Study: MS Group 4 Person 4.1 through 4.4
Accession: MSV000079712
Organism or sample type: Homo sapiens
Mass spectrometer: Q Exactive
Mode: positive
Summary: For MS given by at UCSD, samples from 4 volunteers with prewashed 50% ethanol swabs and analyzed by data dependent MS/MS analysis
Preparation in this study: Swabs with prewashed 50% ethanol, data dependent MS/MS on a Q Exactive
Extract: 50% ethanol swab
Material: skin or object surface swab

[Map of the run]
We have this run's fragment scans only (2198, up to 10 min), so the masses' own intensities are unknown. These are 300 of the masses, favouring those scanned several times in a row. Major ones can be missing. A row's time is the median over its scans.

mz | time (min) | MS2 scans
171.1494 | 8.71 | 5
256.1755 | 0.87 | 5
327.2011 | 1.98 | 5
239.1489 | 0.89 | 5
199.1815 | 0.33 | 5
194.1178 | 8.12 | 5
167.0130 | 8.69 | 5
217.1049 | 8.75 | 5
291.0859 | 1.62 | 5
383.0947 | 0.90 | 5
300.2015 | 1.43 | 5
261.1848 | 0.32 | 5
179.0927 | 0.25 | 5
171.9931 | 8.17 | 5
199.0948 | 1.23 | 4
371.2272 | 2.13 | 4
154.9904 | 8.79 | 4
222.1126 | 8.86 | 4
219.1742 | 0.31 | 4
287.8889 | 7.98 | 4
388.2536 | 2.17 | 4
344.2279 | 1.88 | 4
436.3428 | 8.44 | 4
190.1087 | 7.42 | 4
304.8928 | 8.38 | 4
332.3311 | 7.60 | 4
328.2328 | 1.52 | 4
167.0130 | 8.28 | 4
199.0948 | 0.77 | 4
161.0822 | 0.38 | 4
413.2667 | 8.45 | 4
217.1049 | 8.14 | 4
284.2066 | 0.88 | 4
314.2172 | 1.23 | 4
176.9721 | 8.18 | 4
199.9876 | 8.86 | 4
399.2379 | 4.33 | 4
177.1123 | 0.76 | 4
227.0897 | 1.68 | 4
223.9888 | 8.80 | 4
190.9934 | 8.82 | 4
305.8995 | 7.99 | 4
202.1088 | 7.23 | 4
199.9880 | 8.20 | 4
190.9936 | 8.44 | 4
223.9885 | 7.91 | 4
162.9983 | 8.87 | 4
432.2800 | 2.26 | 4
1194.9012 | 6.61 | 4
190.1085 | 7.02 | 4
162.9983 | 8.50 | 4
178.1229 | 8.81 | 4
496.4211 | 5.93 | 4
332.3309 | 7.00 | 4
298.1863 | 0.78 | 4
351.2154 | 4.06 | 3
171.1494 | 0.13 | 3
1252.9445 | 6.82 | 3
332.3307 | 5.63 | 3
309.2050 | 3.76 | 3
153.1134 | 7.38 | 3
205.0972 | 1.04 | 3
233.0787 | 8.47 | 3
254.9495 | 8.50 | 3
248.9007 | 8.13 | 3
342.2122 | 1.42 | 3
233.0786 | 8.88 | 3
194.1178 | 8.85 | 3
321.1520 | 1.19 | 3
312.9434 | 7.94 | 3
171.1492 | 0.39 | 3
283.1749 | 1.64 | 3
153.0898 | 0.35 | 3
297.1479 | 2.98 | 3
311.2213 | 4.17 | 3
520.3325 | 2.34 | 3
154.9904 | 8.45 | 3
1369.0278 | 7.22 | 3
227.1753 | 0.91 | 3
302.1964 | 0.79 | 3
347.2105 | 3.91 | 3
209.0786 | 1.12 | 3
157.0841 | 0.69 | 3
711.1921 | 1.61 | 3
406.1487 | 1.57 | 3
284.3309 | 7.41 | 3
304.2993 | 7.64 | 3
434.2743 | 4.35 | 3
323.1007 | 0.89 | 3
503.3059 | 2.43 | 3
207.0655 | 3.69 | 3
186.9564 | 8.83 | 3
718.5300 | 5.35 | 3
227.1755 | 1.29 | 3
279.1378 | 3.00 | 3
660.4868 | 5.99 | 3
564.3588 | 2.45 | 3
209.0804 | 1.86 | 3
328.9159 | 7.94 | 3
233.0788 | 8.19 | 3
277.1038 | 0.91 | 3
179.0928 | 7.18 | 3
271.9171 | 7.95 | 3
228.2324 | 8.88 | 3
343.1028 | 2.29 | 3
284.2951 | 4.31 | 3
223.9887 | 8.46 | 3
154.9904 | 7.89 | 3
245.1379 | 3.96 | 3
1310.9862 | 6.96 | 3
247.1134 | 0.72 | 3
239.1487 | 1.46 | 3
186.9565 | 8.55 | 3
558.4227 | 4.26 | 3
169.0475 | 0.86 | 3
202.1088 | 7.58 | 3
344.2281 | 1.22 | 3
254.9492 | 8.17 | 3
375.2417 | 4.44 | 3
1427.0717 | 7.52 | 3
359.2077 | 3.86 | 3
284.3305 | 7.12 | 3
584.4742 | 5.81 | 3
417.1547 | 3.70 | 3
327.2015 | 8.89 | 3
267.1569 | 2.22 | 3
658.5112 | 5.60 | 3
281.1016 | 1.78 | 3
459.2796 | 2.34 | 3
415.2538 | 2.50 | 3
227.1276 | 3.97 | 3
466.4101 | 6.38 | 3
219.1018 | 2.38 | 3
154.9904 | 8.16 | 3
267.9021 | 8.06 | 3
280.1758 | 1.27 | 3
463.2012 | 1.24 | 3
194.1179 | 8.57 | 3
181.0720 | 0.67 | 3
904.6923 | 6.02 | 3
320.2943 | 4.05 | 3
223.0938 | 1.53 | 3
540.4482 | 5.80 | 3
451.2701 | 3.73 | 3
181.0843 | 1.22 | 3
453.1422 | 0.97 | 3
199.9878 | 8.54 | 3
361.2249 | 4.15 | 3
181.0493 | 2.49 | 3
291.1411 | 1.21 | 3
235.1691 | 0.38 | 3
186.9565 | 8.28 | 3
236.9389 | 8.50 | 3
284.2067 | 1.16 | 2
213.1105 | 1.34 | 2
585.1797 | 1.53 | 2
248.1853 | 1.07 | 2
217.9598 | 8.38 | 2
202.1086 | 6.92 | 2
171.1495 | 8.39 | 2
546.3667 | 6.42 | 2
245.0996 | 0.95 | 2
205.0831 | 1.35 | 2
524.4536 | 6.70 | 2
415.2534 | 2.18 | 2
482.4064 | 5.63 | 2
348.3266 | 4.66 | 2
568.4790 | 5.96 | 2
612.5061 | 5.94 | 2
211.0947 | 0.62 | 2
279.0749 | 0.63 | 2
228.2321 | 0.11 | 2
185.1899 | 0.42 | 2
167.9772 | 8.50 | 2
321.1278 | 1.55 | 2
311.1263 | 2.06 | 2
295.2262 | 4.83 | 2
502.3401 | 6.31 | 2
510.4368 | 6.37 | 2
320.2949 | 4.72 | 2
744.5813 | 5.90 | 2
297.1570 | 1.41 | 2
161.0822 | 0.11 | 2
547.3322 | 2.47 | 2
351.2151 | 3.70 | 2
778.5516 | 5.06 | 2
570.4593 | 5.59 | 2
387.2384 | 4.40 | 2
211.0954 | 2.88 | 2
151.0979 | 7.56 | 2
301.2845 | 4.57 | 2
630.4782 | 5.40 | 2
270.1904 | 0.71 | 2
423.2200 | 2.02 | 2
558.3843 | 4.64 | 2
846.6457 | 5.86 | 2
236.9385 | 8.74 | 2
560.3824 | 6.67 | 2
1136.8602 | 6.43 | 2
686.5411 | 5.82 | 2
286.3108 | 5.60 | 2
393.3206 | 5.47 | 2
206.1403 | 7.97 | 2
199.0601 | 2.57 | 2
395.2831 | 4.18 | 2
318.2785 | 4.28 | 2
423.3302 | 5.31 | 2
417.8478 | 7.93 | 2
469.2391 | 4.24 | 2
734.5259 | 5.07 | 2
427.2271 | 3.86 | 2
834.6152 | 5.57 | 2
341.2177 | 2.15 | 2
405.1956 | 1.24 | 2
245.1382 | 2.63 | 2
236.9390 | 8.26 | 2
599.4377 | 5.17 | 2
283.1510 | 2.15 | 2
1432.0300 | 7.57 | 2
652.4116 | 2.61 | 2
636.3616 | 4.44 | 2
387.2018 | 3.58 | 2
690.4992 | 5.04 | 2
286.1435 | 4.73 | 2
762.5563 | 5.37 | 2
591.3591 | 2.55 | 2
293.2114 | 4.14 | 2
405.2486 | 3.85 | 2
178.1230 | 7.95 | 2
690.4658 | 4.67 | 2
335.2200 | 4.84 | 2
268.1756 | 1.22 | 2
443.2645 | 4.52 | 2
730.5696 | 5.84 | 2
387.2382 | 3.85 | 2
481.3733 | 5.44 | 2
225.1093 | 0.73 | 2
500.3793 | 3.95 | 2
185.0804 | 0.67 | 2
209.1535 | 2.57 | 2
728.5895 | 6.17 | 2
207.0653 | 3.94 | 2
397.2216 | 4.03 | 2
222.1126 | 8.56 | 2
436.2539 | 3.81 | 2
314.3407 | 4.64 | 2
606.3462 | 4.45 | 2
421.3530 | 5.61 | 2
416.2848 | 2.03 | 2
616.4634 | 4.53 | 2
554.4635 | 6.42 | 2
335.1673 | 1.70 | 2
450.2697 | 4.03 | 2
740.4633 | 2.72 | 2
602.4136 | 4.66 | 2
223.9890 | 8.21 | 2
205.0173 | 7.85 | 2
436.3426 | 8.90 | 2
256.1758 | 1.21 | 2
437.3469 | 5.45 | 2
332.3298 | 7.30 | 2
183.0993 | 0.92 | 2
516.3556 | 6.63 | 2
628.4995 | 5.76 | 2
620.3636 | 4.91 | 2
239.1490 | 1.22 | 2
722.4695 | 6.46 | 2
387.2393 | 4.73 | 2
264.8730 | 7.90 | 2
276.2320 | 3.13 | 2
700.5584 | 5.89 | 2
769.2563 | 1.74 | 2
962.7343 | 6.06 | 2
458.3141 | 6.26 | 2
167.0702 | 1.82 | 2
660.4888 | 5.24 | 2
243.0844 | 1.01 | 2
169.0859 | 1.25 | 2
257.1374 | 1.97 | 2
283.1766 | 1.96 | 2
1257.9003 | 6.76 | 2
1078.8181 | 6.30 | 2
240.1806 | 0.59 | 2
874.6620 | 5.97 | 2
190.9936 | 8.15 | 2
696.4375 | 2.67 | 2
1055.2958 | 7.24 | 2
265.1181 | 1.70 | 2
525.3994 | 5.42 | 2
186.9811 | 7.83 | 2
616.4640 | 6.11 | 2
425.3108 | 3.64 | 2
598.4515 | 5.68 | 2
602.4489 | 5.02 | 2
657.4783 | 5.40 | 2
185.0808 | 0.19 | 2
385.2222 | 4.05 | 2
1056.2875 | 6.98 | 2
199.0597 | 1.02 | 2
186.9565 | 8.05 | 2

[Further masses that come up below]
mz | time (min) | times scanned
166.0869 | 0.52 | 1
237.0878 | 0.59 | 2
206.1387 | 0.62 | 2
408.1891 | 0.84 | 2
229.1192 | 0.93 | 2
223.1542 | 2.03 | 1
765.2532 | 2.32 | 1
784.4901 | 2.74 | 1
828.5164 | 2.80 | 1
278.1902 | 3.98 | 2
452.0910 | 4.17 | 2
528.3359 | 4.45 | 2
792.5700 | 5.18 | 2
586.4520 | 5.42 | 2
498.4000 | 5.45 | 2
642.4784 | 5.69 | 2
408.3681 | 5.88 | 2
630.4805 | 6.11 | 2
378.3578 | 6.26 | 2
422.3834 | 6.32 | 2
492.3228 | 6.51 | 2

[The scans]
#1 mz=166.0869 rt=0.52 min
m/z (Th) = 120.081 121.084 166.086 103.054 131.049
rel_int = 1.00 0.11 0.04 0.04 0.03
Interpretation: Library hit: Phenylalanine; C9H11NO2; [M+H]+; NC(Cc1ccccc1)C(=O)O. Belongs to Carboxylic acids and derivatives.
Peak assignments: 166.086 = precursor; 131.049 = C9H7O+; 120.081 = C8H10N+; 103.054 = C8H7+

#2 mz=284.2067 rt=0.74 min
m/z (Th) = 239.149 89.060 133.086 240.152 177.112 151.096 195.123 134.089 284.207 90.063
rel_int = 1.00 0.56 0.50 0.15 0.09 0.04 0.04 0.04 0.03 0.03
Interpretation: [M+NH4]+ of C12H26O6; best candidate, uncertain: 3,6,9,12,15-Pentaoxaheptadecan-1-ol, CCOCCOCCOCCOCCOCCO. Confidence 0.55. Likely class: Organooxygen compounds.
Peak assignments: 284.207 = precursor; 239.149 = C10H23O6+; 151.096 = C6H15O4+; 89.060 = C4H9O2+
Candidates for C12H26O6 [M+NH4]+, with the chance of each: 3,6,9,12,15-Pentaoxaheptadecan-1-ol, CCOCCOCCOCCOCCOCCO 0.55; other 0.45

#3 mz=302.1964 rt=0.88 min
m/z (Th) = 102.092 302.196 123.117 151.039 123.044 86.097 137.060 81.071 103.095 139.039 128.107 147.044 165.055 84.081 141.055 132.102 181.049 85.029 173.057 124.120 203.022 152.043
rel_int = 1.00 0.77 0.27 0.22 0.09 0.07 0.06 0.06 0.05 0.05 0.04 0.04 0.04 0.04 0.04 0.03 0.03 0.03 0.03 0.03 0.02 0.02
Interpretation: [M+H]+ of C15H27NO5, probably CC1(C)CC(OC(=O)CCC(=O)O)CC(C)(C)N1CCO. Confidence 0.71.
Peak assignments: 302.196 = precursor; 151.039 = C8H7O3+; 139.039 = C7H7O3+; 137.060 = C8H9O2+; 123.117 = C9H15+; 123.044 = C7H7O2+; 102.092 = C5H12NO+; 86.097 = C5H12N+; 81.071 = C6H9+
Candidates for C15H27NO5 [M+H]+, with the chance of each: CC1(C)CC(OC(=O)CCC(=O)O)CC(C)(C)N1CCO 0.71; other 0.29

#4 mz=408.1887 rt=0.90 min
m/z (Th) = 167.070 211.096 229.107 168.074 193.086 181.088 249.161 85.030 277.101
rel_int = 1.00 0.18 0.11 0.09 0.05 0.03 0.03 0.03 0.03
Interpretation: [M+NH4]+ of C17H26O10; a weak lead is COc1cc(CC(O)CO)cc(OC)c1OC1OC(CO)C(O)C(O)C1O or something close to it. Confidence 0.53.
Peak assignments: 229.107 = C11H17O5+; 211.096 = C11H15O4+; 193.086 = C11H13O3+; 167.070 = C9H11O3+

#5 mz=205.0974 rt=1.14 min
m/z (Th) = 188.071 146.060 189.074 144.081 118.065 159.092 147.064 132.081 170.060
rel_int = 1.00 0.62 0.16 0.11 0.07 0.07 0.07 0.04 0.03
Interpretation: [M+H]+, C11H12N2O2, NC(Cc1c[nH]c2ccccc12)C(=O)O, Tryptophan [level 2] Ambiguous: O=C(O)CNCc1c[nH]c2ccccc12 fits too. Compound class: Organoheterocyclic compounds > Indoles and derivatives.
Peak assignments: 188.071 = C11H10NO2+; 170.060 = C11H8NO+; 159.092 = C10H11N2+; 146.060 = C9H8NO+; 144.081 = C10H10N+; 132.081 = C9H10N+; 118.065 = C8H8N+

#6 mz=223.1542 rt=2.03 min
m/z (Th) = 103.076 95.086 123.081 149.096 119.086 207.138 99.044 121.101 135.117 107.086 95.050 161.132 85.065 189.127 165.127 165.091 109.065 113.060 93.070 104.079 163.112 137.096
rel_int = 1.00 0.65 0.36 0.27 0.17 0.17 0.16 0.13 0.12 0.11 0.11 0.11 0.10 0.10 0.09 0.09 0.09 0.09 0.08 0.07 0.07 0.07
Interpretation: [M+H]+ of C10H22O5; best candidate, uncertain: Tetraglyme, COCCOCCOCCOCCOC. Confidence 0.57.
Peak assignments: 137.096 = C9H13O+; 123.081 = C8H11O+; 121.101 = C9H13+; 119.086 = C9H11+; 113.060 = C6H9O2+; 109.065 = C7H9O+; 107.086 = C8H11+; 103.076 = C5H11O2+; 99.044 = C5H7O2+; 95.086 = C7H11+; 95.050 = C6H7O+; 93.070 = C7H9+; 85.065 = C5H9O+
Candidates for C10H22O5 [M+H]+, with the chance of each: Tetraglyme, COCCOCCOCCOCCOC 0.57; other 0.43

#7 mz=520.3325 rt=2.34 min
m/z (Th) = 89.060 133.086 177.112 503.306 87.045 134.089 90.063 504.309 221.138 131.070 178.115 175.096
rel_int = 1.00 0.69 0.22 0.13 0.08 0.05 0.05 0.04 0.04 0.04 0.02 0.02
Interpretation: [M+NH4]+ of undecaethylene glycol (C22H46O12); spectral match. OCCOCCOCCOCCOCCOCCOCCOCCOCCOCCOCCO. Belongs to Organic oxygen compounds > Organooxygen compounds.
Peak assignments: 503.306 = C22H47O12+; 221.138 = C10H21O5+ (piece *CCOCCOCCOCCOCCO); 175.096 = C8H15O4+; 131.070 = C6H11O3+; 89.060 = C4H9O2+ (piece *CCOCCO); 87.045 = C4H7O2+

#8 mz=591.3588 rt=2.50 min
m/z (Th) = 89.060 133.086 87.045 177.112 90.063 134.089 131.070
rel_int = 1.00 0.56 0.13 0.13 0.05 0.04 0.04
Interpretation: [M+H]+, C26H54O14, C(COCCOCCOCCOCCOCCOCCOCCOCCOCCO)OCCOCCOCCO, HO-PEG13-OH [level 2].
Peak assignments: 131.070 = C6H11O3+; 89.060 = C4H9O2+ (piece *CCOCCO); 87.045 = C4H7O2+

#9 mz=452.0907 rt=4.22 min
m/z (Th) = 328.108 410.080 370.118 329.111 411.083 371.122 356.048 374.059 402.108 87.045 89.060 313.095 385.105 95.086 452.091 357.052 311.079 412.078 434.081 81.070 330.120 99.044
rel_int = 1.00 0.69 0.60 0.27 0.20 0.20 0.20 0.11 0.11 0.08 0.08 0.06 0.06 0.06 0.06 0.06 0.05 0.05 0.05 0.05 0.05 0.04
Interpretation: [M+H]+ of C22H17N3O6S; a weak lead is CC(=O)Nc1ccc(Nc2cc(S(=O)(=O)O)c(N)c3c2C(=O)c2ccccc2C3=O)cc1 or something close to it. Confidence 0.50. Likely class: Anthracenes.
Peak assignments: 452.091 = precursor; 434.081 = C22H16N3O5S+; 410.080 = C20H16N3O5S+; 402.108 = C22H16N3O5+; 374.059 = C20H12N3O3S+; 370.118 = C22H16N3O3+; 328.108 = C20H14N3O2+; 99.044 = C5H7O2+; 87.045 = C4H7O2+; 81.070 = C6H9+
Candidates for C22H17N3O6S [M+H]+, with the chance of each: CC(=O)Nc1ccc(Nc2cc(S(=O)(=O)O)c(N)c3c2C(=O)c2ccccc2C3=O)cc1 0.18; CC(=O)Nc1cccc(Nc2cc(S(=O)(=O)O)c(N)c3c2C(=O)c2ccccc2C3=O)c1 0.14; other 0.68

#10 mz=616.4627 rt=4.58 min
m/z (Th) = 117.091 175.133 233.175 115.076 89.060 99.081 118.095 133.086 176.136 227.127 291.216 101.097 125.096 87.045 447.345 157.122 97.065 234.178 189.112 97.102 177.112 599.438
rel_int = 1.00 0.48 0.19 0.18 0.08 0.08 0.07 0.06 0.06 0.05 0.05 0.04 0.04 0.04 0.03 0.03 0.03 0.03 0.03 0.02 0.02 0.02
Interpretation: [M+NH4]+ of C30H62O11: PPG (10), CC(O)COC(C)COC(C)COC(C)COC(C)COC(C)COC(C)COC(C)COC(C)COC(C)CO, or an isomer much like it. Confidence 0.93. Likely class: Organooxygen compounds.
Peak assignments: 291.216 = C15H31O5+; 233.175 = C12H25O4+; 227.127 = C12H19O4+; 175.133 = C9H19O3+; 117.091 = C6H13O2+; 115.076 = C6H11O2+; 101.097 = C6H13O+; 99.081 = C6H11O+; 89.060 = C4H9O2+
Candidates for C30H62O11 [M+NH4]+, with the chance of each: PPG (10), CC(O)COC(C)COC(C)COC(C)COC(C)COC(C)COC(C)COC(C)COC(C)COC(C)CO 0.47; CC(O)COC(C)COC(C)COC(C)COC(C)COCC(C)OCC(C)OCC(C)OCC(C)OCC(C)O 0.10; other 0.43

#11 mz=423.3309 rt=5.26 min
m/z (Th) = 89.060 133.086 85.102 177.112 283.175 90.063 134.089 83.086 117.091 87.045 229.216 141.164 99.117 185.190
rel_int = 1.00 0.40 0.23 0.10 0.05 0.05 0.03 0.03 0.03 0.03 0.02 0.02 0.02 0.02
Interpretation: [M+H]+ of C22H46O7; a weak lead is CCCCCCCCCCOCCOCCOCCOCCOCCOCCO or something close to it. Confidence 0.63. Likely class: Organooxygen compounds.
Peak assignments: 283.175 = C12H27O7+; 89.060 = C4H9O2+; 85.102 = C6H13+

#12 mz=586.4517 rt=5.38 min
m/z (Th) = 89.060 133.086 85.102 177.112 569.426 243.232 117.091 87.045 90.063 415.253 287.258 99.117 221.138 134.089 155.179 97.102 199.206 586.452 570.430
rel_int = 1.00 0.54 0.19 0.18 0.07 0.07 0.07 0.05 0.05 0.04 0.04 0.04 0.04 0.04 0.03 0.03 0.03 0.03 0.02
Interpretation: [M+NH4]+ of C29H60O10; probably CCCCCCCCCCCOCCOCCOCCOCCOCCOCCOCCOCCOCCO or a near isomer. Confidence 0.70. Likely class: Organooxygen compounds.
Peak assignments: 586.452 = precursor; 569.426 = C29H61O10+; 415.253 = C18H39O10+; 243.232 = C15H31O2+; 117.091 = C6H13O2+; 89.060 = C4H9O2+; 87.045 = C4H7O2+; 85.102 = C6H13+

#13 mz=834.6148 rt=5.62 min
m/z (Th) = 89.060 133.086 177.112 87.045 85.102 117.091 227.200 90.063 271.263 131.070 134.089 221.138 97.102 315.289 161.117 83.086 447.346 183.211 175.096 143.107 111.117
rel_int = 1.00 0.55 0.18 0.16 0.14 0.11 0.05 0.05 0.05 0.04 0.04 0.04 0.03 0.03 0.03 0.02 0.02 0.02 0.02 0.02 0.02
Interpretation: [M+NH4]+ of C41H84O15; a weak lead is CCCCCCCCCCCCCOCCOCCOCCOCCOCCOCCOCCOCCOCCOCCOCCOCCOCCOCCO or something close to it. Confidence 0.51. Likely class: Organooxygen compounds.
Peak assignments: 271.263 = C17H35O2+; 227.200 = C14H27O2+; 131.070 = C6H11O3+; 117.091 = C6H13O2+; 89.060 = C4H9O2+; 87.045 = C4H7O2+; 85.102 = C6H13+
Candidates for C41H84O15 [M+NH4]+, with the chance of each: CCCCCCCCCCCCCOCCOCCOCCOCCOCCOCCOCCOCCOCCOCCOCCOCCOCCOCCO 0.37; CC(C)CCCCCCCCCCOCCOCCOCCOCCOCCOCCOCCOCCOCCOCCOCCOCCOCCOCCO 0.05; other 0.58

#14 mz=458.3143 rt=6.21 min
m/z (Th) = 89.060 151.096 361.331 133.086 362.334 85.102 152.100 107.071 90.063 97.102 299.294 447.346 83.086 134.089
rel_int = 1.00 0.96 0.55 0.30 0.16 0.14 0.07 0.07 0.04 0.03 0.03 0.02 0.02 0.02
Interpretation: [M+NH4]+ of C21H44O7S; probably 2-[2-(2-pentadecoxyethoxy)ethoxy]ethyl hydrogen sulfate, CCCCCCCCCCCCCCCOCCOCCOCCOS(=O)(=O)O or a near isomer. Confidence 0.71. Likely class: Organic sulfuric acids and derivatives.
Peak assignments: 361.331 = C21H45O4+; 151.096 = C6H15O4+; 107.071 = C4H11O3+; 89.060 = C4H9O2+; 85.102 = C6H13+

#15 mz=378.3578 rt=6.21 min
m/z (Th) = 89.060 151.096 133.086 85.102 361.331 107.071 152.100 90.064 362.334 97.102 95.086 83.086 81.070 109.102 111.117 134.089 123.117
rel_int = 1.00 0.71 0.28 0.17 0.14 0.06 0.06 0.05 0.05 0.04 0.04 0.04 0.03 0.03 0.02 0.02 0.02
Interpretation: [M+NH4]+ of C21H44O4; a weak lead is 2-[2-(2-pentadecoxyethoxy)ethoxy]ethanol, CCCCCCCCCCCCCCCOCCOCCOCCO or something close to it. Confidence 0.65. Likely class: Organooxygen compounds.
Peak assignments: 361.331 = C21H45O4+; 151.096 = C6H15O4+; 107.071 = C4H11O3+; 97.102 = C7H13+; 85.102 = C6H13+

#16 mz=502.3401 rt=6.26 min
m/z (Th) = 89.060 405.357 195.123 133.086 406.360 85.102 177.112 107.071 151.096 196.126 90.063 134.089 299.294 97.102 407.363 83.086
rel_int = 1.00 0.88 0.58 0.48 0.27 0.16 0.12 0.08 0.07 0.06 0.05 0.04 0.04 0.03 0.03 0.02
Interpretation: [M+NH4]+ of C23H48O8S; a weak lead is CCCCCCCCCCCCCCCOCCOCCOCCOCCOS(=O)(=O)O or something close to it. Confidence 0.65. Likely class: Organic sulfuric acids and derivatives.
Peak assignments: 405.357 = C23H49O5+; 195.123 = C8H19O5+; 151.096 = C6H15O4+; 107.071 = C4H11O3+; 89.060 = C4H9O2+; 85.102 = C6H13+

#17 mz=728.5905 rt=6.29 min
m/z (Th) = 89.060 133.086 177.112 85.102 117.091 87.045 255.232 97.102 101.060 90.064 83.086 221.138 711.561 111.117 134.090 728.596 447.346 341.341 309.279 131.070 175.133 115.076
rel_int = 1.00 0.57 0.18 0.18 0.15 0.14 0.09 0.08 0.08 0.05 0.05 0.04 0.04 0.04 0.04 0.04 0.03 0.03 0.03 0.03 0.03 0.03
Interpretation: [M+NH4]+ of C38H78O11; a weak lead is CCCCCCCCCCCCCCCCCCOCCOCCOCCOCCOCCOCCOCCOCCOCCOCCO or something close to it. Confidence 0.52. Likely class: Organooxygen compounds.
Peak assignments: 728.596 = precursor; 255.232 = C16H31O2+; 117.091 = C6H13O2+; 101.060 = C5H9O2+; 97.102 = C7H13+; 87.045 = C4H7O2+; 85.102 = C6H13+; 83.086 = C6H11+

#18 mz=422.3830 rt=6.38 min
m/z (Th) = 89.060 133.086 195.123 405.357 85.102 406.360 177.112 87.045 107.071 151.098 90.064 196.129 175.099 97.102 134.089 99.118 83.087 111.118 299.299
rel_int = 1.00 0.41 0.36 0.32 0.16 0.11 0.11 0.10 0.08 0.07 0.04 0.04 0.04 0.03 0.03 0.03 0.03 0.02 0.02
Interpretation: [M+NH4]+ of C23H48O5; a weak lead is 2-[2-[2-(2-pentadecoxyethoxy)ethoxy]ethoxy]ethanol, CCCCCCCCCCCCCCCOCCOCCOCCOCCO or something close to it. Confidence 0.53. Likely class: Organooxygen compounds.
Peak assignments: 405.357 = C23H49O5+; 195.123 = C8H19O5+; 107.071 = C4H11O3+; 87.045 = C4H7O2+; 85.102 = C6H13+

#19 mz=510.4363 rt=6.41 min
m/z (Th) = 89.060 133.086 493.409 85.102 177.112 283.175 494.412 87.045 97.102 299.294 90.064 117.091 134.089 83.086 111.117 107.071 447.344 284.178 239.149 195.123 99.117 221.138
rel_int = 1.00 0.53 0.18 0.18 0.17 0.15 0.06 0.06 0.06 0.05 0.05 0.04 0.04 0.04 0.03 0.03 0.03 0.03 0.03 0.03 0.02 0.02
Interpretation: [M+NH4]+ of C27H56O7; a weak lead is CCCCCCCCCCCCCCCOCCOCCOCCOCCOCCOCCO or something close to it. Confidence 0.51. Likely class: Organooxygen compounds.
Peak assignments: 493.409 = C27H57O7+; 283.175 = C12H27O7+; 117.091 = C6H13O2+; 97.102 = C7H13+; 87.045 = C4H7O2+; 85.102 = C6H13+; 83.086 = C6H11+

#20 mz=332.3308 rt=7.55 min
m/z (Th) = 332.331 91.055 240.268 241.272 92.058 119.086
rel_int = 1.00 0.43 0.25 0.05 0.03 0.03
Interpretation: [M]+ of C23H42N: Benzyl-dimethyl-tetradecylammonium, CCCCCCCCCCCCCC[N+](C)(C)Cc1ccccc1, or an isomer much like it. Confidence 0.97. Likely class: Benzene and substituted derivatives.
Peak assignments: 332.331 = precursor; 240.268 = C16H34N+; 119.086 = C9H11+; 91.055 = C7H7+

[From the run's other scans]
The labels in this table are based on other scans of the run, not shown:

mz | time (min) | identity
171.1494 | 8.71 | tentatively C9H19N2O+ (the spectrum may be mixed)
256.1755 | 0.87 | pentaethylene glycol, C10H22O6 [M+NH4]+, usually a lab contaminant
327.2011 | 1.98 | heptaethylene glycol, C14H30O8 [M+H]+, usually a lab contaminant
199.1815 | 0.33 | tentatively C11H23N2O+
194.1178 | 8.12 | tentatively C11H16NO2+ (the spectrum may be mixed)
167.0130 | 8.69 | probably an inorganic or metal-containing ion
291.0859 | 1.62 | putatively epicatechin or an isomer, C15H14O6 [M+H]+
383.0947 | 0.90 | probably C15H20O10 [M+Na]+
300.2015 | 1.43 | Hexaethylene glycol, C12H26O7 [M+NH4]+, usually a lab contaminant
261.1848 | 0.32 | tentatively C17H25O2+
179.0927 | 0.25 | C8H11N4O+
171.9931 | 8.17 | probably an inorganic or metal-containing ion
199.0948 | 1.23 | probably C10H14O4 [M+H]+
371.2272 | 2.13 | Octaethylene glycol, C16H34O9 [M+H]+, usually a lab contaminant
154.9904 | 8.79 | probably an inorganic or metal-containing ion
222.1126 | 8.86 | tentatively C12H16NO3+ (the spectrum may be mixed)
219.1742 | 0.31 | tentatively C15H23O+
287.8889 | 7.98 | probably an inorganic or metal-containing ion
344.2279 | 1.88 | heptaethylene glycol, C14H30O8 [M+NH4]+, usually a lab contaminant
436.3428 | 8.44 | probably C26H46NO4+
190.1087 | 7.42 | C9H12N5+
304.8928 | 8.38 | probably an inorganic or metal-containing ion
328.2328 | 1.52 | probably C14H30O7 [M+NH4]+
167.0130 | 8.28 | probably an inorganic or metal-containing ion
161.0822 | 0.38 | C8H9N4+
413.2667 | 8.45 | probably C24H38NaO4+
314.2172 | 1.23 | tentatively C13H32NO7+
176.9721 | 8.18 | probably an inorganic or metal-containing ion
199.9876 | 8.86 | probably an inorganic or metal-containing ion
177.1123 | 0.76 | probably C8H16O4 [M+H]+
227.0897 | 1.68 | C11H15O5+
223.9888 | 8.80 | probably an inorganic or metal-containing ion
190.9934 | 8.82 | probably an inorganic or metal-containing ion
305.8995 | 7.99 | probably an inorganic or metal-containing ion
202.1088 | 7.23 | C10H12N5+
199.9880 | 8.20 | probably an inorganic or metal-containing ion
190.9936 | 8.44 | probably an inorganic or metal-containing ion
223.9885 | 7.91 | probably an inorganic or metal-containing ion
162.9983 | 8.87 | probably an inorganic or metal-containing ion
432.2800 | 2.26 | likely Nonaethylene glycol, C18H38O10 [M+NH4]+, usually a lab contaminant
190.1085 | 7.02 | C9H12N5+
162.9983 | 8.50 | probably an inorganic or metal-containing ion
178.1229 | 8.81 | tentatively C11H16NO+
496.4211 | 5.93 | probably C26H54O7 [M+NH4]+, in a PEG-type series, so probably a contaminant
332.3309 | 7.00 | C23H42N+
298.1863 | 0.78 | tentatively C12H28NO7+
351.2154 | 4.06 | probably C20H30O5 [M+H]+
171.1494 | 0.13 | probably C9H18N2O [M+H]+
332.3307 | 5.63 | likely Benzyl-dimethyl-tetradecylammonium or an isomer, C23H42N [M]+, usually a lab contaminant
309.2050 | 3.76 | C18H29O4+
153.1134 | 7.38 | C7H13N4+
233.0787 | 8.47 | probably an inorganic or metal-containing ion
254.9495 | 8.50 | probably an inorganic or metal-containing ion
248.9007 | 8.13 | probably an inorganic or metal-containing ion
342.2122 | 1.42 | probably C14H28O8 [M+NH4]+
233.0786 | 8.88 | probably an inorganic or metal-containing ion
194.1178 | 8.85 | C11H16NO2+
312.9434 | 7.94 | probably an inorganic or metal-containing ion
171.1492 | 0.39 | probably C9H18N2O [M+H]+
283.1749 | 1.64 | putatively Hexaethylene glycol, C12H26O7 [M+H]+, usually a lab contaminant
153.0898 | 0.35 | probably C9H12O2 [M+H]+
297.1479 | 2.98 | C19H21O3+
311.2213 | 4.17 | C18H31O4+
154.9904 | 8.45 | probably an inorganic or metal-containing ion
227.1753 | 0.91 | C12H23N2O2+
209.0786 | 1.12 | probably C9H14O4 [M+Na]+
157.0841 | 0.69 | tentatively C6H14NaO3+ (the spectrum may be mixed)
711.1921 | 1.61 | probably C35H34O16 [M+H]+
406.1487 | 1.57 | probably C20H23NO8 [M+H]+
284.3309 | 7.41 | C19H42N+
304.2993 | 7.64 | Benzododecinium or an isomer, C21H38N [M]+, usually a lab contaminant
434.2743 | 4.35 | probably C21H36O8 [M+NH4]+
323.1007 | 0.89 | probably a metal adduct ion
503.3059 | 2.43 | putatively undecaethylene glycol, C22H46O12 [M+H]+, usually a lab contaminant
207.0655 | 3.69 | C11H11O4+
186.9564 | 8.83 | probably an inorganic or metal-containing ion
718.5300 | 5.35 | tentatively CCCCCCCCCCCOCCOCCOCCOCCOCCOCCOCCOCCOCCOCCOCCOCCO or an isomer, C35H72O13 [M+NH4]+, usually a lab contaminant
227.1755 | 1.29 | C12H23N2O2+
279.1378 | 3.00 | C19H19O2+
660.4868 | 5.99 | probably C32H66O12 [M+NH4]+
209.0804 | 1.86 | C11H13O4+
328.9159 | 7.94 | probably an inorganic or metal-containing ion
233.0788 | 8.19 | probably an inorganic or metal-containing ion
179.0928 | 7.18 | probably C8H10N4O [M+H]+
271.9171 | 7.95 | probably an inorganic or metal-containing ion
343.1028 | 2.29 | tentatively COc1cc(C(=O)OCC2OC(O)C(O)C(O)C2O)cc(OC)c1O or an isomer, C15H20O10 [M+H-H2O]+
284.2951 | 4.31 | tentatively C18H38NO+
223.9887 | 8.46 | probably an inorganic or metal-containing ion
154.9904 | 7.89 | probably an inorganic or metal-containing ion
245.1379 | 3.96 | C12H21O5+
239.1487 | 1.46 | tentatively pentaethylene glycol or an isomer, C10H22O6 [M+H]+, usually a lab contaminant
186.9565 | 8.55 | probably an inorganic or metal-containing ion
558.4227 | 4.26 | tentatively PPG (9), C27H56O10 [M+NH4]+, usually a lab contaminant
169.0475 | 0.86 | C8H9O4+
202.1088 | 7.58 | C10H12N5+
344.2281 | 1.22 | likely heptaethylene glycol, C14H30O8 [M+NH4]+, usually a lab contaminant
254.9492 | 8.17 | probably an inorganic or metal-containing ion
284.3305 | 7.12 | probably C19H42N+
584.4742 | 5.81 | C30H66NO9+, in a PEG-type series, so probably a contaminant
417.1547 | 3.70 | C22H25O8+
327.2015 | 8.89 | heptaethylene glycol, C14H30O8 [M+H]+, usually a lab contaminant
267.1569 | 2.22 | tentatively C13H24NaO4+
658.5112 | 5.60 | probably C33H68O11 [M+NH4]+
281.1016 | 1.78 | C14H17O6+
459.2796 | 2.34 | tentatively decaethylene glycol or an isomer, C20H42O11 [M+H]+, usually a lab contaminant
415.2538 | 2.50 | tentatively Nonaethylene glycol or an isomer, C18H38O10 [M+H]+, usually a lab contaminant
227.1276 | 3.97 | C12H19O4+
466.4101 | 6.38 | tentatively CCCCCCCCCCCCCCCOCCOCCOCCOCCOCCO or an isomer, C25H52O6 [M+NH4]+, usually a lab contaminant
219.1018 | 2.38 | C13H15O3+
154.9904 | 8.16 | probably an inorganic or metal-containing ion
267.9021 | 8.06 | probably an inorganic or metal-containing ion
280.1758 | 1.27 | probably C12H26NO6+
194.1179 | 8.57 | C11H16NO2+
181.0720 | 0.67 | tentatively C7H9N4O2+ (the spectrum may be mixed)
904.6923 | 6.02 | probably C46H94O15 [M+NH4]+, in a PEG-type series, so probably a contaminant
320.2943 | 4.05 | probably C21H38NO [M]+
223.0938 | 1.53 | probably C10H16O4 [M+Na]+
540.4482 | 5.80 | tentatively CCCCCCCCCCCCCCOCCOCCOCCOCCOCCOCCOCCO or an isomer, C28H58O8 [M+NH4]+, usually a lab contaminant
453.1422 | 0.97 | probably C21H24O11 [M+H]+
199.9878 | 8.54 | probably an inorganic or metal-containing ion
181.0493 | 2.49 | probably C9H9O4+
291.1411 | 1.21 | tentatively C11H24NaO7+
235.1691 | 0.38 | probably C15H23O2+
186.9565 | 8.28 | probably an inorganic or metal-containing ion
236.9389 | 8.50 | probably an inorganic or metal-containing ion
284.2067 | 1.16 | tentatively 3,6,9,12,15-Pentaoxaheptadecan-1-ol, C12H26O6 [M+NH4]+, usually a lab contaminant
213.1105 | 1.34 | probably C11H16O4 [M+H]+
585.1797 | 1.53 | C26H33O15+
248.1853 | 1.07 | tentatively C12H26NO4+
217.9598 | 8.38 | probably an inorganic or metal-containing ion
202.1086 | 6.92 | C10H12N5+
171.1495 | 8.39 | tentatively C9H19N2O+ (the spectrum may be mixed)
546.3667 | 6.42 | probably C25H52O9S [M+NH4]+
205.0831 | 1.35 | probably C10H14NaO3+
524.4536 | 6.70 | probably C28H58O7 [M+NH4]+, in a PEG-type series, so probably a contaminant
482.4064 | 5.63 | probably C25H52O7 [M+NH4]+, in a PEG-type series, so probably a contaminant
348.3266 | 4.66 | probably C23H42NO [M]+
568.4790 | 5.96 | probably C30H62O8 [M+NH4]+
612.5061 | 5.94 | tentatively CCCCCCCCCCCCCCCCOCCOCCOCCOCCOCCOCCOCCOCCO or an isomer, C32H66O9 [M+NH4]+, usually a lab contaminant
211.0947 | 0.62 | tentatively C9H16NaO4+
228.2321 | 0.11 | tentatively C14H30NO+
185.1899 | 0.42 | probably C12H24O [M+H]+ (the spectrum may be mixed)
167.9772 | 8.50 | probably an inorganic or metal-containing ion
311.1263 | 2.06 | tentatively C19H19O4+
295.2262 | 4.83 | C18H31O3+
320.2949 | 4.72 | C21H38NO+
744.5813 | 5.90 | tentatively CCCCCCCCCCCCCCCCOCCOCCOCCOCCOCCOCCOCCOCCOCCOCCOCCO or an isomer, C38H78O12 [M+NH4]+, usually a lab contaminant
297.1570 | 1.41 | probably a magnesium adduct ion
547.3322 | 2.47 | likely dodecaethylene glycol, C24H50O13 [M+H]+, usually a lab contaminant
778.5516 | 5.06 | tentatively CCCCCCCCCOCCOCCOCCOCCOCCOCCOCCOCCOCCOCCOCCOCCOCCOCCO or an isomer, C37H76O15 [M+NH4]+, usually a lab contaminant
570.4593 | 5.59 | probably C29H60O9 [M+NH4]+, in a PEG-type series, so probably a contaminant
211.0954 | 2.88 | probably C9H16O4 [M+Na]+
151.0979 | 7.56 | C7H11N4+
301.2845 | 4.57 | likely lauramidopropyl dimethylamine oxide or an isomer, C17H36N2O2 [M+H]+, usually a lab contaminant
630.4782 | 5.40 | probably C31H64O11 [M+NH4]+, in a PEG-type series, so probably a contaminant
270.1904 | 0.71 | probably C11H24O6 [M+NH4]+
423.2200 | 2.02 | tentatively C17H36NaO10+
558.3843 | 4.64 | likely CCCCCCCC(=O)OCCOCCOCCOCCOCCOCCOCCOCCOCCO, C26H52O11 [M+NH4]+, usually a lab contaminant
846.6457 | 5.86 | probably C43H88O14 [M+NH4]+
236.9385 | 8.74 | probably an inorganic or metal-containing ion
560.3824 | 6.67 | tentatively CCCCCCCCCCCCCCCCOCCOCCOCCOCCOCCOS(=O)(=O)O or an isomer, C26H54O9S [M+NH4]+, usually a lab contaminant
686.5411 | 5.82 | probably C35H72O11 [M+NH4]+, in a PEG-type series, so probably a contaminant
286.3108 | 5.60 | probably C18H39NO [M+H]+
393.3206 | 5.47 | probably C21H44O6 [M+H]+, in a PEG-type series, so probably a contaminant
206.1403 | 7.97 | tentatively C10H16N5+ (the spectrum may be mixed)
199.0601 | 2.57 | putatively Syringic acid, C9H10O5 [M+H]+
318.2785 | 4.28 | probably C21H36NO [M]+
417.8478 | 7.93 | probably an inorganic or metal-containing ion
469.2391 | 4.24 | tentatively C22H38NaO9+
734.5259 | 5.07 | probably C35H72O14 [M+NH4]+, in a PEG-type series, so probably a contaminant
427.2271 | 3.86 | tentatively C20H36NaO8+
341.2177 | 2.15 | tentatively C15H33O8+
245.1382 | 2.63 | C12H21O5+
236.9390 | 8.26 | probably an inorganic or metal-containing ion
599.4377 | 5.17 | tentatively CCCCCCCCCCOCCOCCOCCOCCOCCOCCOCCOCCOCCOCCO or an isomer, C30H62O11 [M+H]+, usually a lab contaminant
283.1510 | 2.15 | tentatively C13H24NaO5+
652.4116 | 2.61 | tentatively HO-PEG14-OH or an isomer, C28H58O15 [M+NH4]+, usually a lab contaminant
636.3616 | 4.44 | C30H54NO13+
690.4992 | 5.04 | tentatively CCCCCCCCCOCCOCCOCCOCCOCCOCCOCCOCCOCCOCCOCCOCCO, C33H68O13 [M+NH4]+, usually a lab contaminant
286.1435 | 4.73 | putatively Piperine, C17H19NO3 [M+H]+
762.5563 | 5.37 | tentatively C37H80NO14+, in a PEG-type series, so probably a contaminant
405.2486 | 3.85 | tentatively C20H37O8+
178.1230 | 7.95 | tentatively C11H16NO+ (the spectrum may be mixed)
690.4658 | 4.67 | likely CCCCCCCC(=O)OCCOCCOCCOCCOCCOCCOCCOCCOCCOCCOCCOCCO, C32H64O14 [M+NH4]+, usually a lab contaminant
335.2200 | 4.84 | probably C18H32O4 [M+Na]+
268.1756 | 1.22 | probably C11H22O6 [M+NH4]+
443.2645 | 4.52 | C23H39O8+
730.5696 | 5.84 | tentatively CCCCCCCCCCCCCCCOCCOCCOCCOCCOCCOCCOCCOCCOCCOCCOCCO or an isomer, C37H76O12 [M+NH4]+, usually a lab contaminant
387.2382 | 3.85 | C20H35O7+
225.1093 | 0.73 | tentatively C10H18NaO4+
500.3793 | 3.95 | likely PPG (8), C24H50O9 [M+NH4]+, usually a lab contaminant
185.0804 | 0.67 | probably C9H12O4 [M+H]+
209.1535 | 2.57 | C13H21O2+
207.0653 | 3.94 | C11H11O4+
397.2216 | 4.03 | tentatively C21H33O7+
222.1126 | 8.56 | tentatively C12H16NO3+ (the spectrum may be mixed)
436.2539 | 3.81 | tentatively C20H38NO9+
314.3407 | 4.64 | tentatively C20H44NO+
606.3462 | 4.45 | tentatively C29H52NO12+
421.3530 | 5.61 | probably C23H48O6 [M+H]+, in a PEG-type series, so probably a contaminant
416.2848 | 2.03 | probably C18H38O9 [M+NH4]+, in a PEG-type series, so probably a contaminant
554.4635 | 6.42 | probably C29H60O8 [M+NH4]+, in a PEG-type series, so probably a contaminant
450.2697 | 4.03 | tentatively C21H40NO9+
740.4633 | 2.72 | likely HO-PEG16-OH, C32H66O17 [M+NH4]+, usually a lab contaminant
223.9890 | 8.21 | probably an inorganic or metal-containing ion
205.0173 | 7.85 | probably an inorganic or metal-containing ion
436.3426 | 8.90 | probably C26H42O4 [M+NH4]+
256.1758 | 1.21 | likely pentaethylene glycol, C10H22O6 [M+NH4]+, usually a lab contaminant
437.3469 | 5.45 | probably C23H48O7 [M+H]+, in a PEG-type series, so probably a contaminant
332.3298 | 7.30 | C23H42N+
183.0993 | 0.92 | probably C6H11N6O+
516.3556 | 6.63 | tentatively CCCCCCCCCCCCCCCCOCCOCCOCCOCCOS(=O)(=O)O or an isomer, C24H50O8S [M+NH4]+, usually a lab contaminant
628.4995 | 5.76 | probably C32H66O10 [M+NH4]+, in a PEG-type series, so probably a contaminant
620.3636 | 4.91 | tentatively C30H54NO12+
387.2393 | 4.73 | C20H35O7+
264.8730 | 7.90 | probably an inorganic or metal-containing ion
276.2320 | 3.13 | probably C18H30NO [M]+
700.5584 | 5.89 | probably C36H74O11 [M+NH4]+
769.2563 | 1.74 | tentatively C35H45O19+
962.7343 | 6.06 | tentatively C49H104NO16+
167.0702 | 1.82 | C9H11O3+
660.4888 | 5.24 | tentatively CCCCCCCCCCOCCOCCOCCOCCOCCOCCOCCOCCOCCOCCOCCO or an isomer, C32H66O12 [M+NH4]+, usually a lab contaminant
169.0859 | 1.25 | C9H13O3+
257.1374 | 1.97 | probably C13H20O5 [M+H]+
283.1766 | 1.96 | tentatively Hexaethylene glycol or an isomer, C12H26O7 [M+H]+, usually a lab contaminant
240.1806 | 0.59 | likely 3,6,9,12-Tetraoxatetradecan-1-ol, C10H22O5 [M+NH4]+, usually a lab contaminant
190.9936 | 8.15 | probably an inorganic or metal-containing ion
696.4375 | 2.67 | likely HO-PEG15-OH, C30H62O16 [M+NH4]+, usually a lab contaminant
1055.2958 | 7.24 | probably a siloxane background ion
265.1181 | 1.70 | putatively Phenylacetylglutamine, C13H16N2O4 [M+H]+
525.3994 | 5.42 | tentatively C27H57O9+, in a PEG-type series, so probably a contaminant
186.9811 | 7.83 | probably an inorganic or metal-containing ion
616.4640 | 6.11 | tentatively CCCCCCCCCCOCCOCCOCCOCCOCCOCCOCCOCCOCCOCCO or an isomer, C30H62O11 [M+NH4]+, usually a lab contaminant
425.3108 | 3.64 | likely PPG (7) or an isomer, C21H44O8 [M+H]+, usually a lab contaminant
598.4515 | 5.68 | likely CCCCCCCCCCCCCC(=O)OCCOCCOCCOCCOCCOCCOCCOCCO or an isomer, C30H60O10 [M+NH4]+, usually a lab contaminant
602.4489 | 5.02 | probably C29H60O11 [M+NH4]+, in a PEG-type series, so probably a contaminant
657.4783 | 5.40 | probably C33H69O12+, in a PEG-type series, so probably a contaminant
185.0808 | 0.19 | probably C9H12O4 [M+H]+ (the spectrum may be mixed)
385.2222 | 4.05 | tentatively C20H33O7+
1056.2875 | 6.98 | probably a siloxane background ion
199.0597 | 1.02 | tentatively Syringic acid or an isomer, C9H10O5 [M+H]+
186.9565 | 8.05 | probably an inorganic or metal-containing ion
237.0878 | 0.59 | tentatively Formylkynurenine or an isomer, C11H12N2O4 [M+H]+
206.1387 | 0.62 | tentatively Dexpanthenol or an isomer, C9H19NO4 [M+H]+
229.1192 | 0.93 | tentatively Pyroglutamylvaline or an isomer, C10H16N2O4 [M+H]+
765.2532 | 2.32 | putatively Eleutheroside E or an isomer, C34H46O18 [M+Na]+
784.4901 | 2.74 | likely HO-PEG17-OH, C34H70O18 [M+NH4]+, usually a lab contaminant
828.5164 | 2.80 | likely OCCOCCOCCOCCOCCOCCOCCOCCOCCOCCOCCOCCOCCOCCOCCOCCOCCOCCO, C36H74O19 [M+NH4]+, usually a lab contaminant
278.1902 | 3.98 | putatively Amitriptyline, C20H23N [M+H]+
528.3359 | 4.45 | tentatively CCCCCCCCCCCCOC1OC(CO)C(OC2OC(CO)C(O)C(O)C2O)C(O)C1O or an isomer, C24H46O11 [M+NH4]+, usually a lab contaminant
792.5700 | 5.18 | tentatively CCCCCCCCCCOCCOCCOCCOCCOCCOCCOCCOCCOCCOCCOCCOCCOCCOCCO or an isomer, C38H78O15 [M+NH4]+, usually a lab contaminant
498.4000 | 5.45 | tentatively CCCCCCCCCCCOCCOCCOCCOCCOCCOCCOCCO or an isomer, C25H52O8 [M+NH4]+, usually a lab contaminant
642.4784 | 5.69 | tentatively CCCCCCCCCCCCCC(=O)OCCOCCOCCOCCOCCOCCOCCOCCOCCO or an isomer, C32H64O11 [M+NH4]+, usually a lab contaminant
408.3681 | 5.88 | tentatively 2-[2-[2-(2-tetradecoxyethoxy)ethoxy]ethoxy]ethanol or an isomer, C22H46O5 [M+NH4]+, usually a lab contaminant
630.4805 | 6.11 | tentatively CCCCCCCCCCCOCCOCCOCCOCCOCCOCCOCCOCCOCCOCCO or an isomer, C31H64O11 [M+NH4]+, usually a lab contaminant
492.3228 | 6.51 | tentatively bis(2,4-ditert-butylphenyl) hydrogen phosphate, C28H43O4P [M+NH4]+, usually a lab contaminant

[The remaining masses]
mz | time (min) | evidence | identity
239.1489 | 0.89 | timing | probably [M+H]+ of the molecule that gives 256.1755 (pentaethylene glycol), usually a lab contaminant
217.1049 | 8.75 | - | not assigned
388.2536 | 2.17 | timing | probably [M+NH4]+ of the molecule that gives 371.2272 (Octaethylene glycol), usually a lab contaminant
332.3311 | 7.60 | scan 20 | Benzyl-dimethyl-tetradecylammonium or an isomer, C23H42N [M]+, usually a lab contaminant
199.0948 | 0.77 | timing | probably [M+Na]+ of the molecule that gives 177.1123 (C8H16O4)
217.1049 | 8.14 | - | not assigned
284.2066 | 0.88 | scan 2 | tentatively 3,6,9,12,15-Pentaoxaheptadecan-1-ol, C12H26O6 [M+NH4]+, usually a lab contaminant
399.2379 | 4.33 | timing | probably [M+H-H2O]+ of the molecule that gives 434.2743 (C21H36O8)
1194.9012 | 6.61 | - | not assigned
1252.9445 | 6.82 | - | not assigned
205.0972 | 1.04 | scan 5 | putatively Tryptophan or an isomer, C11H12N2O2 [M+H]+
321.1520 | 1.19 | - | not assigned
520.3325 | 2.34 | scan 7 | putatively undecaethylene glycol, C22H46O12 [M+NH4]+, usually a lab contaminant
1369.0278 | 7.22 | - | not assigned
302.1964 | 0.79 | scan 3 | likely CC1(C)CC(OC(=O)CCC(=O)O)CC(C)(C)N1CCO, C15H27NO5 [M+H]+, usually a lab contaminant
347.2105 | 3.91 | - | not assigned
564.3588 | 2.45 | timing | probably [M+NH4]+ of the molecule that gives 547.3322 (likely dodecaethylene glycol), usually a lab contaminant
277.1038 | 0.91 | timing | probably [M+K]+ of the molecule that gives 256.1755 (pentaethylene glycol), usually a lab contaminant
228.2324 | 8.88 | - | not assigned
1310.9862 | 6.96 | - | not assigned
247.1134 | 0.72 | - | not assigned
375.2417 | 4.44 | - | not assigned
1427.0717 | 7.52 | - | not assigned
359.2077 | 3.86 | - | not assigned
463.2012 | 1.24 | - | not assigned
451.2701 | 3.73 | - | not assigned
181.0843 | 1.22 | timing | probably [M+H-H2O]+ of the molecule that gives 199.0948 (C10H14O4)
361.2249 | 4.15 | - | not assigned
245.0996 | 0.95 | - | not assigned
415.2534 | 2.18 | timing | probably [M+H]+ of the molecule that gives 432.2800 (likely Nonaethylene glycol), usually a lab contaminant
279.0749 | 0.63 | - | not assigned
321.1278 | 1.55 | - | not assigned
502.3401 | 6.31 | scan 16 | tentatively CCCCCCCCCCCCCCCOCCOCCOCCOCCOS(=O)(=O)O or an isomer, C23H48O8S [M+NH4]+, usually a lab contaminant
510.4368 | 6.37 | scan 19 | tentatively CCCCCCCCCCCCCCCOCCOCCOCCOCCOCCOCCO or an isomer, C27H56O7 [M+NH4]+, usually a lab contaminant
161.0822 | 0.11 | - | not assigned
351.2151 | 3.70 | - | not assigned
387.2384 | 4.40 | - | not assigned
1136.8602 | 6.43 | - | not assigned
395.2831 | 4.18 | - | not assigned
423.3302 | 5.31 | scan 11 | tentatively CCCCCCCCCCOCCOCCOCCOCCOCCOCCO or an isomer, C22H46O7 [M+H]+, usually a lab contaminant
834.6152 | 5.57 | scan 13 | tentatively CCCCCCCCCCCCCOCCOCCOCCOCCOCCOCCOCCOCCOCCOCCOCCOCCOCCOCCO or an isomer, C41H84O15 [M+NH4]+, usually a lab contaminant
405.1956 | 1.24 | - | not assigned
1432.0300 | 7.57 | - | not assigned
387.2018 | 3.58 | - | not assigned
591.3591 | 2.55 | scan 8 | putatively HO-PEG13-OH, C26H54O14 [M+H]+, usually a lab contaminant
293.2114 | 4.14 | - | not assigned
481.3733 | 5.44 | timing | probably [M+H]+ of the molecule that gives 498.4000 (tentatively CCCCCCCCCCCOCCOCCOCCOCCOCCOCCOCCO or an isomer), usually a lab contaminant
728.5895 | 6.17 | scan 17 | tentatively CCCCCCCCCCCCCCCCCCOCCOCCOCCOCCOCCOCCOCCOCCOCCOCCO or an isomer, C38H78O11 [M+NH4]+, usually a lab contaminant
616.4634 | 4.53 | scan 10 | PPG (10) or an isomer, C30H62O11 [M+NH4]+, usually a lab contaminant
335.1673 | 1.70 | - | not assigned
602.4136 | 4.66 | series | probably an ethoxylated polymer, in a series 44.026 Da apart in neutral mass
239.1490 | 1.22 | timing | probably [M+H]+ of the molecule that gives 256.1758 (likely pentaethylene glycol), usually a lab contaminant
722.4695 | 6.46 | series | probably an ethoxylated polymer, in a series 44.026 Da apart in neutral mass
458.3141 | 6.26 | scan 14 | likely 2-[2-(2-pentadecoxyethoxy)ethoxy]ethyl hydrogen sulfate or an isomer, C21H44O7S [M+NH4]+, usually a lab contaminant
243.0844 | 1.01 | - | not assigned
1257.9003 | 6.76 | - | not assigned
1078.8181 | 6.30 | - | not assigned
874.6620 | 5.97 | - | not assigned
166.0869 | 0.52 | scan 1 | putatively Phenylalanine, C9H11NO2 [M+H]+
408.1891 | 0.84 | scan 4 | tentatively COc1cc(CC(O)CO)cc(OC)c1OC1OC(CO)C(O)C(O)C1O or an isomer, C17H26O10 [M+NH4]+
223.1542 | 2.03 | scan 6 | tentatively Tetraglyme, C10H22O5 [M+H]+, usually a lab contaminant
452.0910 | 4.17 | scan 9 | tentatively CC(=O)Nc1ccc(Nc2cc(S(=O)(=O)O)c(N)c3c2C(=O)c2ccccc2C3=O)cc1 or an isomer, C22H17N3O6S [M+H]+
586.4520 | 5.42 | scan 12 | likely CCCCCCCCCCCOCCOCCOCCOCCOCCOCCOCCOCCOCCO or an isomer, C29H60O10 [M+NH4]+, usually a lab contaminant
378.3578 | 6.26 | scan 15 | tentatively 2-[2-(2-pentadecoxyethoxy)ethoxy]ethanol or an isomer, C21H44O4 [M+NH4]+, usually a lab contaminant
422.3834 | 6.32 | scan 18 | tentatively 2-[2-[2-(2-pentadecoxyethoxy)ethoxy]ethoxy]ethanol or an isomer, C23H48O5 [M+NH4]+, usually a lab contaminant

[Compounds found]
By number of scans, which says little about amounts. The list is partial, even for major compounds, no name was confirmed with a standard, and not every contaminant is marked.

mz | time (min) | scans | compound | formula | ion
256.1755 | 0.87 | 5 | pentaethylene glycol, usually a lab contaminant | C10H22O6 | [M+NH4]+
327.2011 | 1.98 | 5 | heptaethylene glycol, usually a lab contaminant | C14H30O8 | [M+H]+
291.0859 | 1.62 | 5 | putatively epicatechin or an isomer | C15H14O6 | [M+H]+
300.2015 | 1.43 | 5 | Hexaethylene glycol, usually a lab contaminant | C12H26O7 | [M+NH4]+
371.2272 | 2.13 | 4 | Octaethylene glycol, usually a lab contaminant | C16H34O9 | [M+H]+
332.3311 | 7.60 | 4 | Benzyl-dimethyl-tetradecylammonium or an isomer, usually a lab contaminant | C23H42N | [M]+
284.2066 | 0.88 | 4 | tentatively 3,6,9,12,15-Pentaoxaheptadecan-1-ol, usually a lab contaminant | C12H26O6 | [M+NH4]+
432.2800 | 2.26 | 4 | likely Nonaethylene glycol, usually a lab contaminant | C18H38O10 | [M+NH4]+
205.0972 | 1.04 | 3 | putatively Tryptophan or an isomer | C11H12N2O2 | [M+H]+
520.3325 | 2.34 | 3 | putatively undecaethylene glycol, usually a lab contaminant | C22H46O12 | [M+NH4]+
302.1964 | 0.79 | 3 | likely CC1(C)CC(OC(=O)CCC(=O)O)CC(C)(C)N1CCO, usually a lab contaminant | C15H27NO5 | [M+H]+
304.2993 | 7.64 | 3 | Benzododecinium or an isomer, usually a lab contaminant | C21H38N | [M]+
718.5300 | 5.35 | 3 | tentatively CCCCCCCCCCCOCCOCCOCCOCCOCCOCCOCCOCCOCCOCCOCCOCCO or an isomer, usually a lab contaminant | C35H72O13 | [M+NH4]+
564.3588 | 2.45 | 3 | likely dodecaethylene glycol, usually a lab contaminant | C24H50O13 | probably [M+NH4]+
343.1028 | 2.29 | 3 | tentatively COc1cc(C(=O)OCC2OC(O)C(O)C(O)C2O)cc(OC)c1O or an isomer | C15H20O10 | [M+H-H2O]+
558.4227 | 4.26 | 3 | tentatively PPG (9), usually a lab contaminant | C27H56O10 | [M+NH4]+
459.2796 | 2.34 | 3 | tentatively decaethylene glycol or an isomer, usually a lab contaminant | C20H42O11 | [M+H]+
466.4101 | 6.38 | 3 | tentatively CCCCCCCCCCCCCCCOCCOCCOCCOCCOCCO or an isomer, usually a lab contaminant | C25H52O6 | [M+NH4]+
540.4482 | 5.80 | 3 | tentatively CCCCCCCCCCCCCCOCCOCCOCCOCCOCCOCCOCCO or an isomer, usually a lab contaminant | C28H58O8 | [M+NH4]+
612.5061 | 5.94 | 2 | tentatively CCCCCCCCCCCCCCCCOCCOCCOCCOCCOCCOCCOCCOCCO or an isomer, usually a lab contaminant | C32H66O9 | [M+NH4]+
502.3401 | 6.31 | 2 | tentatively CCCCCCCCCCCCCCCOCCOCCOCCOCCOS(=O)(=O)O or an isomer, usually a lab contaminant | C23H48O8S | [M+NH4]+
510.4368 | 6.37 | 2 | tentatively CCCCCCCCCCCCCCCOCCOCCOCCOCCOCCOCCO or an isomer, usually a lab contaminant | C27H56O7 | [M+NH4]+
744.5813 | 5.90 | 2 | tentatively CCCCCCCCCCCCCCCCOCCOCCOCCOCCOCCOCCOCCOCCOCCOCCOCCO or an isomer, usually a lab contaminant | C38H78O12 | [M+NH4]+
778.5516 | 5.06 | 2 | tentatively CCCCCCCCCOCCOCCOCCOCCOCCOCCOCCOCCOCCOCCOCCOCCOCCOCCO or an isomer, usually a lab contaminant | C37H76O15 | [M+NH4]+
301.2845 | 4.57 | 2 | likely lauramidopropyl dimethylamine oxide or an isomer, usually a lab contaminant | C17H36N2O2 | [M+H]+
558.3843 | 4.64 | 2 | likely CCCCCCCC(=O)OCCOCCOCCOCCOCCOCCOCCOCCOCCO, usually a lab contaminant | C26H52O11 | [M+NH4]+
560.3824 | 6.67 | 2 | tentatively CCCCCCCCCCCCCCCCOCCOCCOCCOCCOCCOS(=O)(=O)O or an isomer, usually a lab contaminant | C26H54O9S | [M+NH4]+
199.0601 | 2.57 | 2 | putatively Syringic acid | C9H10O5 | [M+H]+
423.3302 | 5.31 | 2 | tentatively CCCCCCCCCCOCCOCCOCCOCCOCCOCCO or an isomer, usually a lab contaminant | C22H46O7 | [M+H]+
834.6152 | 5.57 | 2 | tentatively CCCCCCCCCCCCCOCCOCCOCCOCCOCCOCCOCCOCCOCCOCCOCCOCCOCCOCCO or an isomer, usually a lab contaminant | C41H84O15 | [M+NH4]+
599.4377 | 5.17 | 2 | tentatively CCCCCCCCCCOCCOCCOCCOCCOCCOCCOCCOCCOCCOCCO or an isomer, usually a lab contaminant | C30H62O11 | [M+H]+
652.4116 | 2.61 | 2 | tentatively HO-PEG14-OH or an isomer, usually a lab contaminant | C28H58O15 | [M+NH4]+
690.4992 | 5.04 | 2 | tentatively CCCCCCCCCOCCOCCOCCOCCOCCOCCOCCOCCOCCOCCOCCOCCO, usually a lab contaminant | C33H68O13 | [M+NH4]+
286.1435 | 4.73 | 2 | putatively Piperine | C17H19NO3 | [M+H]+
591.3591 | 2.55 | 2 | putatively HO-PEG13-OH, usually a lab contaminant | C26H54O14 | [M+H]+
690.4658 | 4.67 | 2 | likely CCCCCCCC(=O)OCCOCCOCCOCCOCCOCCOCCOCCOCCOCCOCCOCCO, usually a lab contaminant | C32H64O14 | [M+NH4]+
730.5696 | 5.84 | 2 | tentatively CCCCCCCCCCCCCCCOCCOCCOCCOCCOCCOCCOCCOCCOCCOCCOCCO or an isomer, usually a lab contaminant | C37H76O12 | [M+NH4]+
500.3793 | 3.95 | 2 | likely PPG (8), usually a lab contaminant | C24H50O9 | [M+NH4]+
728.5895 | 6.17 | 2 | tentatively CCCCCCCCCCCCCCCCCCOCCOCCOCCOCCOCCOCCOCCOCCOCCOCCO or an isomer, usually a lab contaminant | C38H78O11 | [M+NH4]+
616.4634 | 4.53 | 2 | PPG (10) or an isomer, usually a lab contaminant | C30H62O11 | [M+NH4]+
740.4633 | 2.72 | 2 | likely HO-PEG16-OH, usually a lab contaminant | C32H66O17 | [M+NH4]+
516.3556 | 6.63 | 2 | tentatively CCCCCCCCCCCCCCCCOCCOCCOCCOCCOS(=O)(=O)O or an isomer, usually a lab contaminant | C24H50O8S | [M+NH4]+
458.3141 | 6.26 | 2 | likely 2-[2-(2-pentadecoxyethoxy)ethoxy]ethyl hydrogen sulfate or an isomer, usually a lab contaminant | C21H44O7S | [M+NH4]+
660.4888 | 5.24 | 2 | tentatively CCCCCCCCCCOCCOCCOCCOCCOCCOCCOCCOCCOCCOCCOCCO or an isomer, usually a lab contaminant | C32H66O12 | [M+NH4]+
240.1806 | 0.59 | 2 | likely 3,6,9,12-Tetraoxatetradecan-1-ol, usually a lab contaminant | C10H22O5 | [M+NH4]+
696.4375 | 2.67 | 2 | likely HO-PEG15-OH, usually a lab contaminant | C30H62O16 | [M+NH4]+
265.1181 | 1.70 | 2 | putatively Phenylacetylglutamine | C13H16N2O4 | [M+H]+
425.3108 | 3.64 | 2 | likely PPG (7) or an isomer, usually a lab contaminant | C21H44O8 | [M+H]+
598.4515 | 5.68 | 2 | likely CCCCCCCCCCCCCC(=O)OCCOCCOCCOCCOCCOCCOCCOCCO or an isomer, usually a lab contaminant | C30H60O10 | [M+NH4]+
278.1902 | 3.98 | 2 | putatively Amitriptyline | C20H23N | [M+H]+
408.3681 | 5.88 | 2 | tentatively 2-[2-[2-(2-tetradecoxyethoxy)ethoxy]ethoxy]ethanol or an isomer, usually a lab contaminant | C22H46O5 | [M+NH4]+
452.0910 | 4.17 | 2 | tentatively CC(=O)Nc1ccc(Nc2cc(S(=O)(=O)O)c(N)c3c2C(=O)c2ccccc2C3=O)cc1 or an isomer | C22H17N3O6S | [M+H]+
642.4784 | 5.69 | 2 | tentatively CCCCCCCCCCCCCC(=O)OCCOCCOCCOCCOCCOCCOCCOCCOCCO or an isomer, usually a lab contaminant | C32H64O11 | [M+NH4]+
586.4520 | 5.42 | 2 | likely CCCCCCCCCCCOCCOCCOCCOCCOCCOCCOCCOCCOCCO or an isomer, usually a lab contaminant | C29H60O10 | [M+NH4]+
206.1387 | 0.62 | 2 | tentatively Dexpanthenol or an isomer | C9H19NO4 | [M+H]+
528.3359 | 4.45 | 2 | tentatively CCCCCCCCCCCCOC1OC(CO)C(OC2OC(CO)C(O)C(O)C2O)C(O)C1O or an isomer, usually a lab contaminant | C24H46O11 | [M+NH4]+
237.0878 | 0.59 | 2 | tentatively Formylkynurenine or an isomer | C11H12N2O4 | [M+H]+
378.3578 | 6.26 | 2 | tentatively 2-[2-(2-pentadecoxyethoxy)ethoxy]ethanol or an isomer, usually a lab contaminant | C21H44O4 | [M+NH4]+
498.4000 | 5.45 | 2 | tentatively CCCCCCCCCCCOCCOCCOCCOCCOCCOCCOCCO or an isomer, usually a lab contaminant | C25H52O8 | [M+NH4]+
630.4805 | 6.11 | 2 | tentatively CCCCCCCCCCCOCCOCCOCCOCCOCCOCCOCCOCCOCCOCCO or an isomer, usually a lab contaminant | C31H64O11 | [M+NH4]+
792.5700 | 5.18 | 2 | tentatively CCCCCCCCCCOCCOCCOCCOCCOCCOCCOCCOCCOCCOCCOCCOCCOCCOCCO or an isomer, usually a lab contaminant | C38H78O15 | [M+NH4]+
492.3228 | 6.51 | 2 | tentatively bis(2,4-ditert-butylphenyl) hydrogen phosphate, usually a lab contaminant | C28H43O4P | [M+NH4]+
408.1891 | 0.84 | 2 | tentatively COc1cc(CC(O)CO)cc(OC)c1OC1OC(CO)C(O)C(O)C1O or an isomer | C17H26O10 | [M+NH4]+
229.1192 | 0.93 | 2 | tentatively Pyroglutamylvaline or an isomer | C10H16N2O4 | [M+H]+
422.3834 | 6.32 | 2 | tentatively 2-[2-[2-(2-pentadecoxyethoxy)ethoxy]ethoxy]ethanol or an isomer, usually a lab contaminant | C23H48O5 | [M+NH4]+
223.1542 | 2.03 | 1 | tentatively Tetraglyme, usually a lab contaminant | C10H22O5 | [M+H]+
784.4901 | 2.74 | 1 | likely HO-PEG17-OH, usually a lab contaminant | C34H70O18 | [M+NH4]+
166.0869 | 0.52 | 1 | putatively Phenylalanine | C9H11NO2 | [M+H]+
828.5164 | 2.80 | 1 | likely OCCOCCOCCOCCOCCOCCOCCOCCOCCOCCOCCOCCOCCOCCOCCOCCOCCOCCO, usually a lab contaminant | C36H74O19 | [M+NH4]+
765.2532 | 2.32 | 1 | putatively Eleutheroside E or an isomer | C34H46O18 | [M+Na]+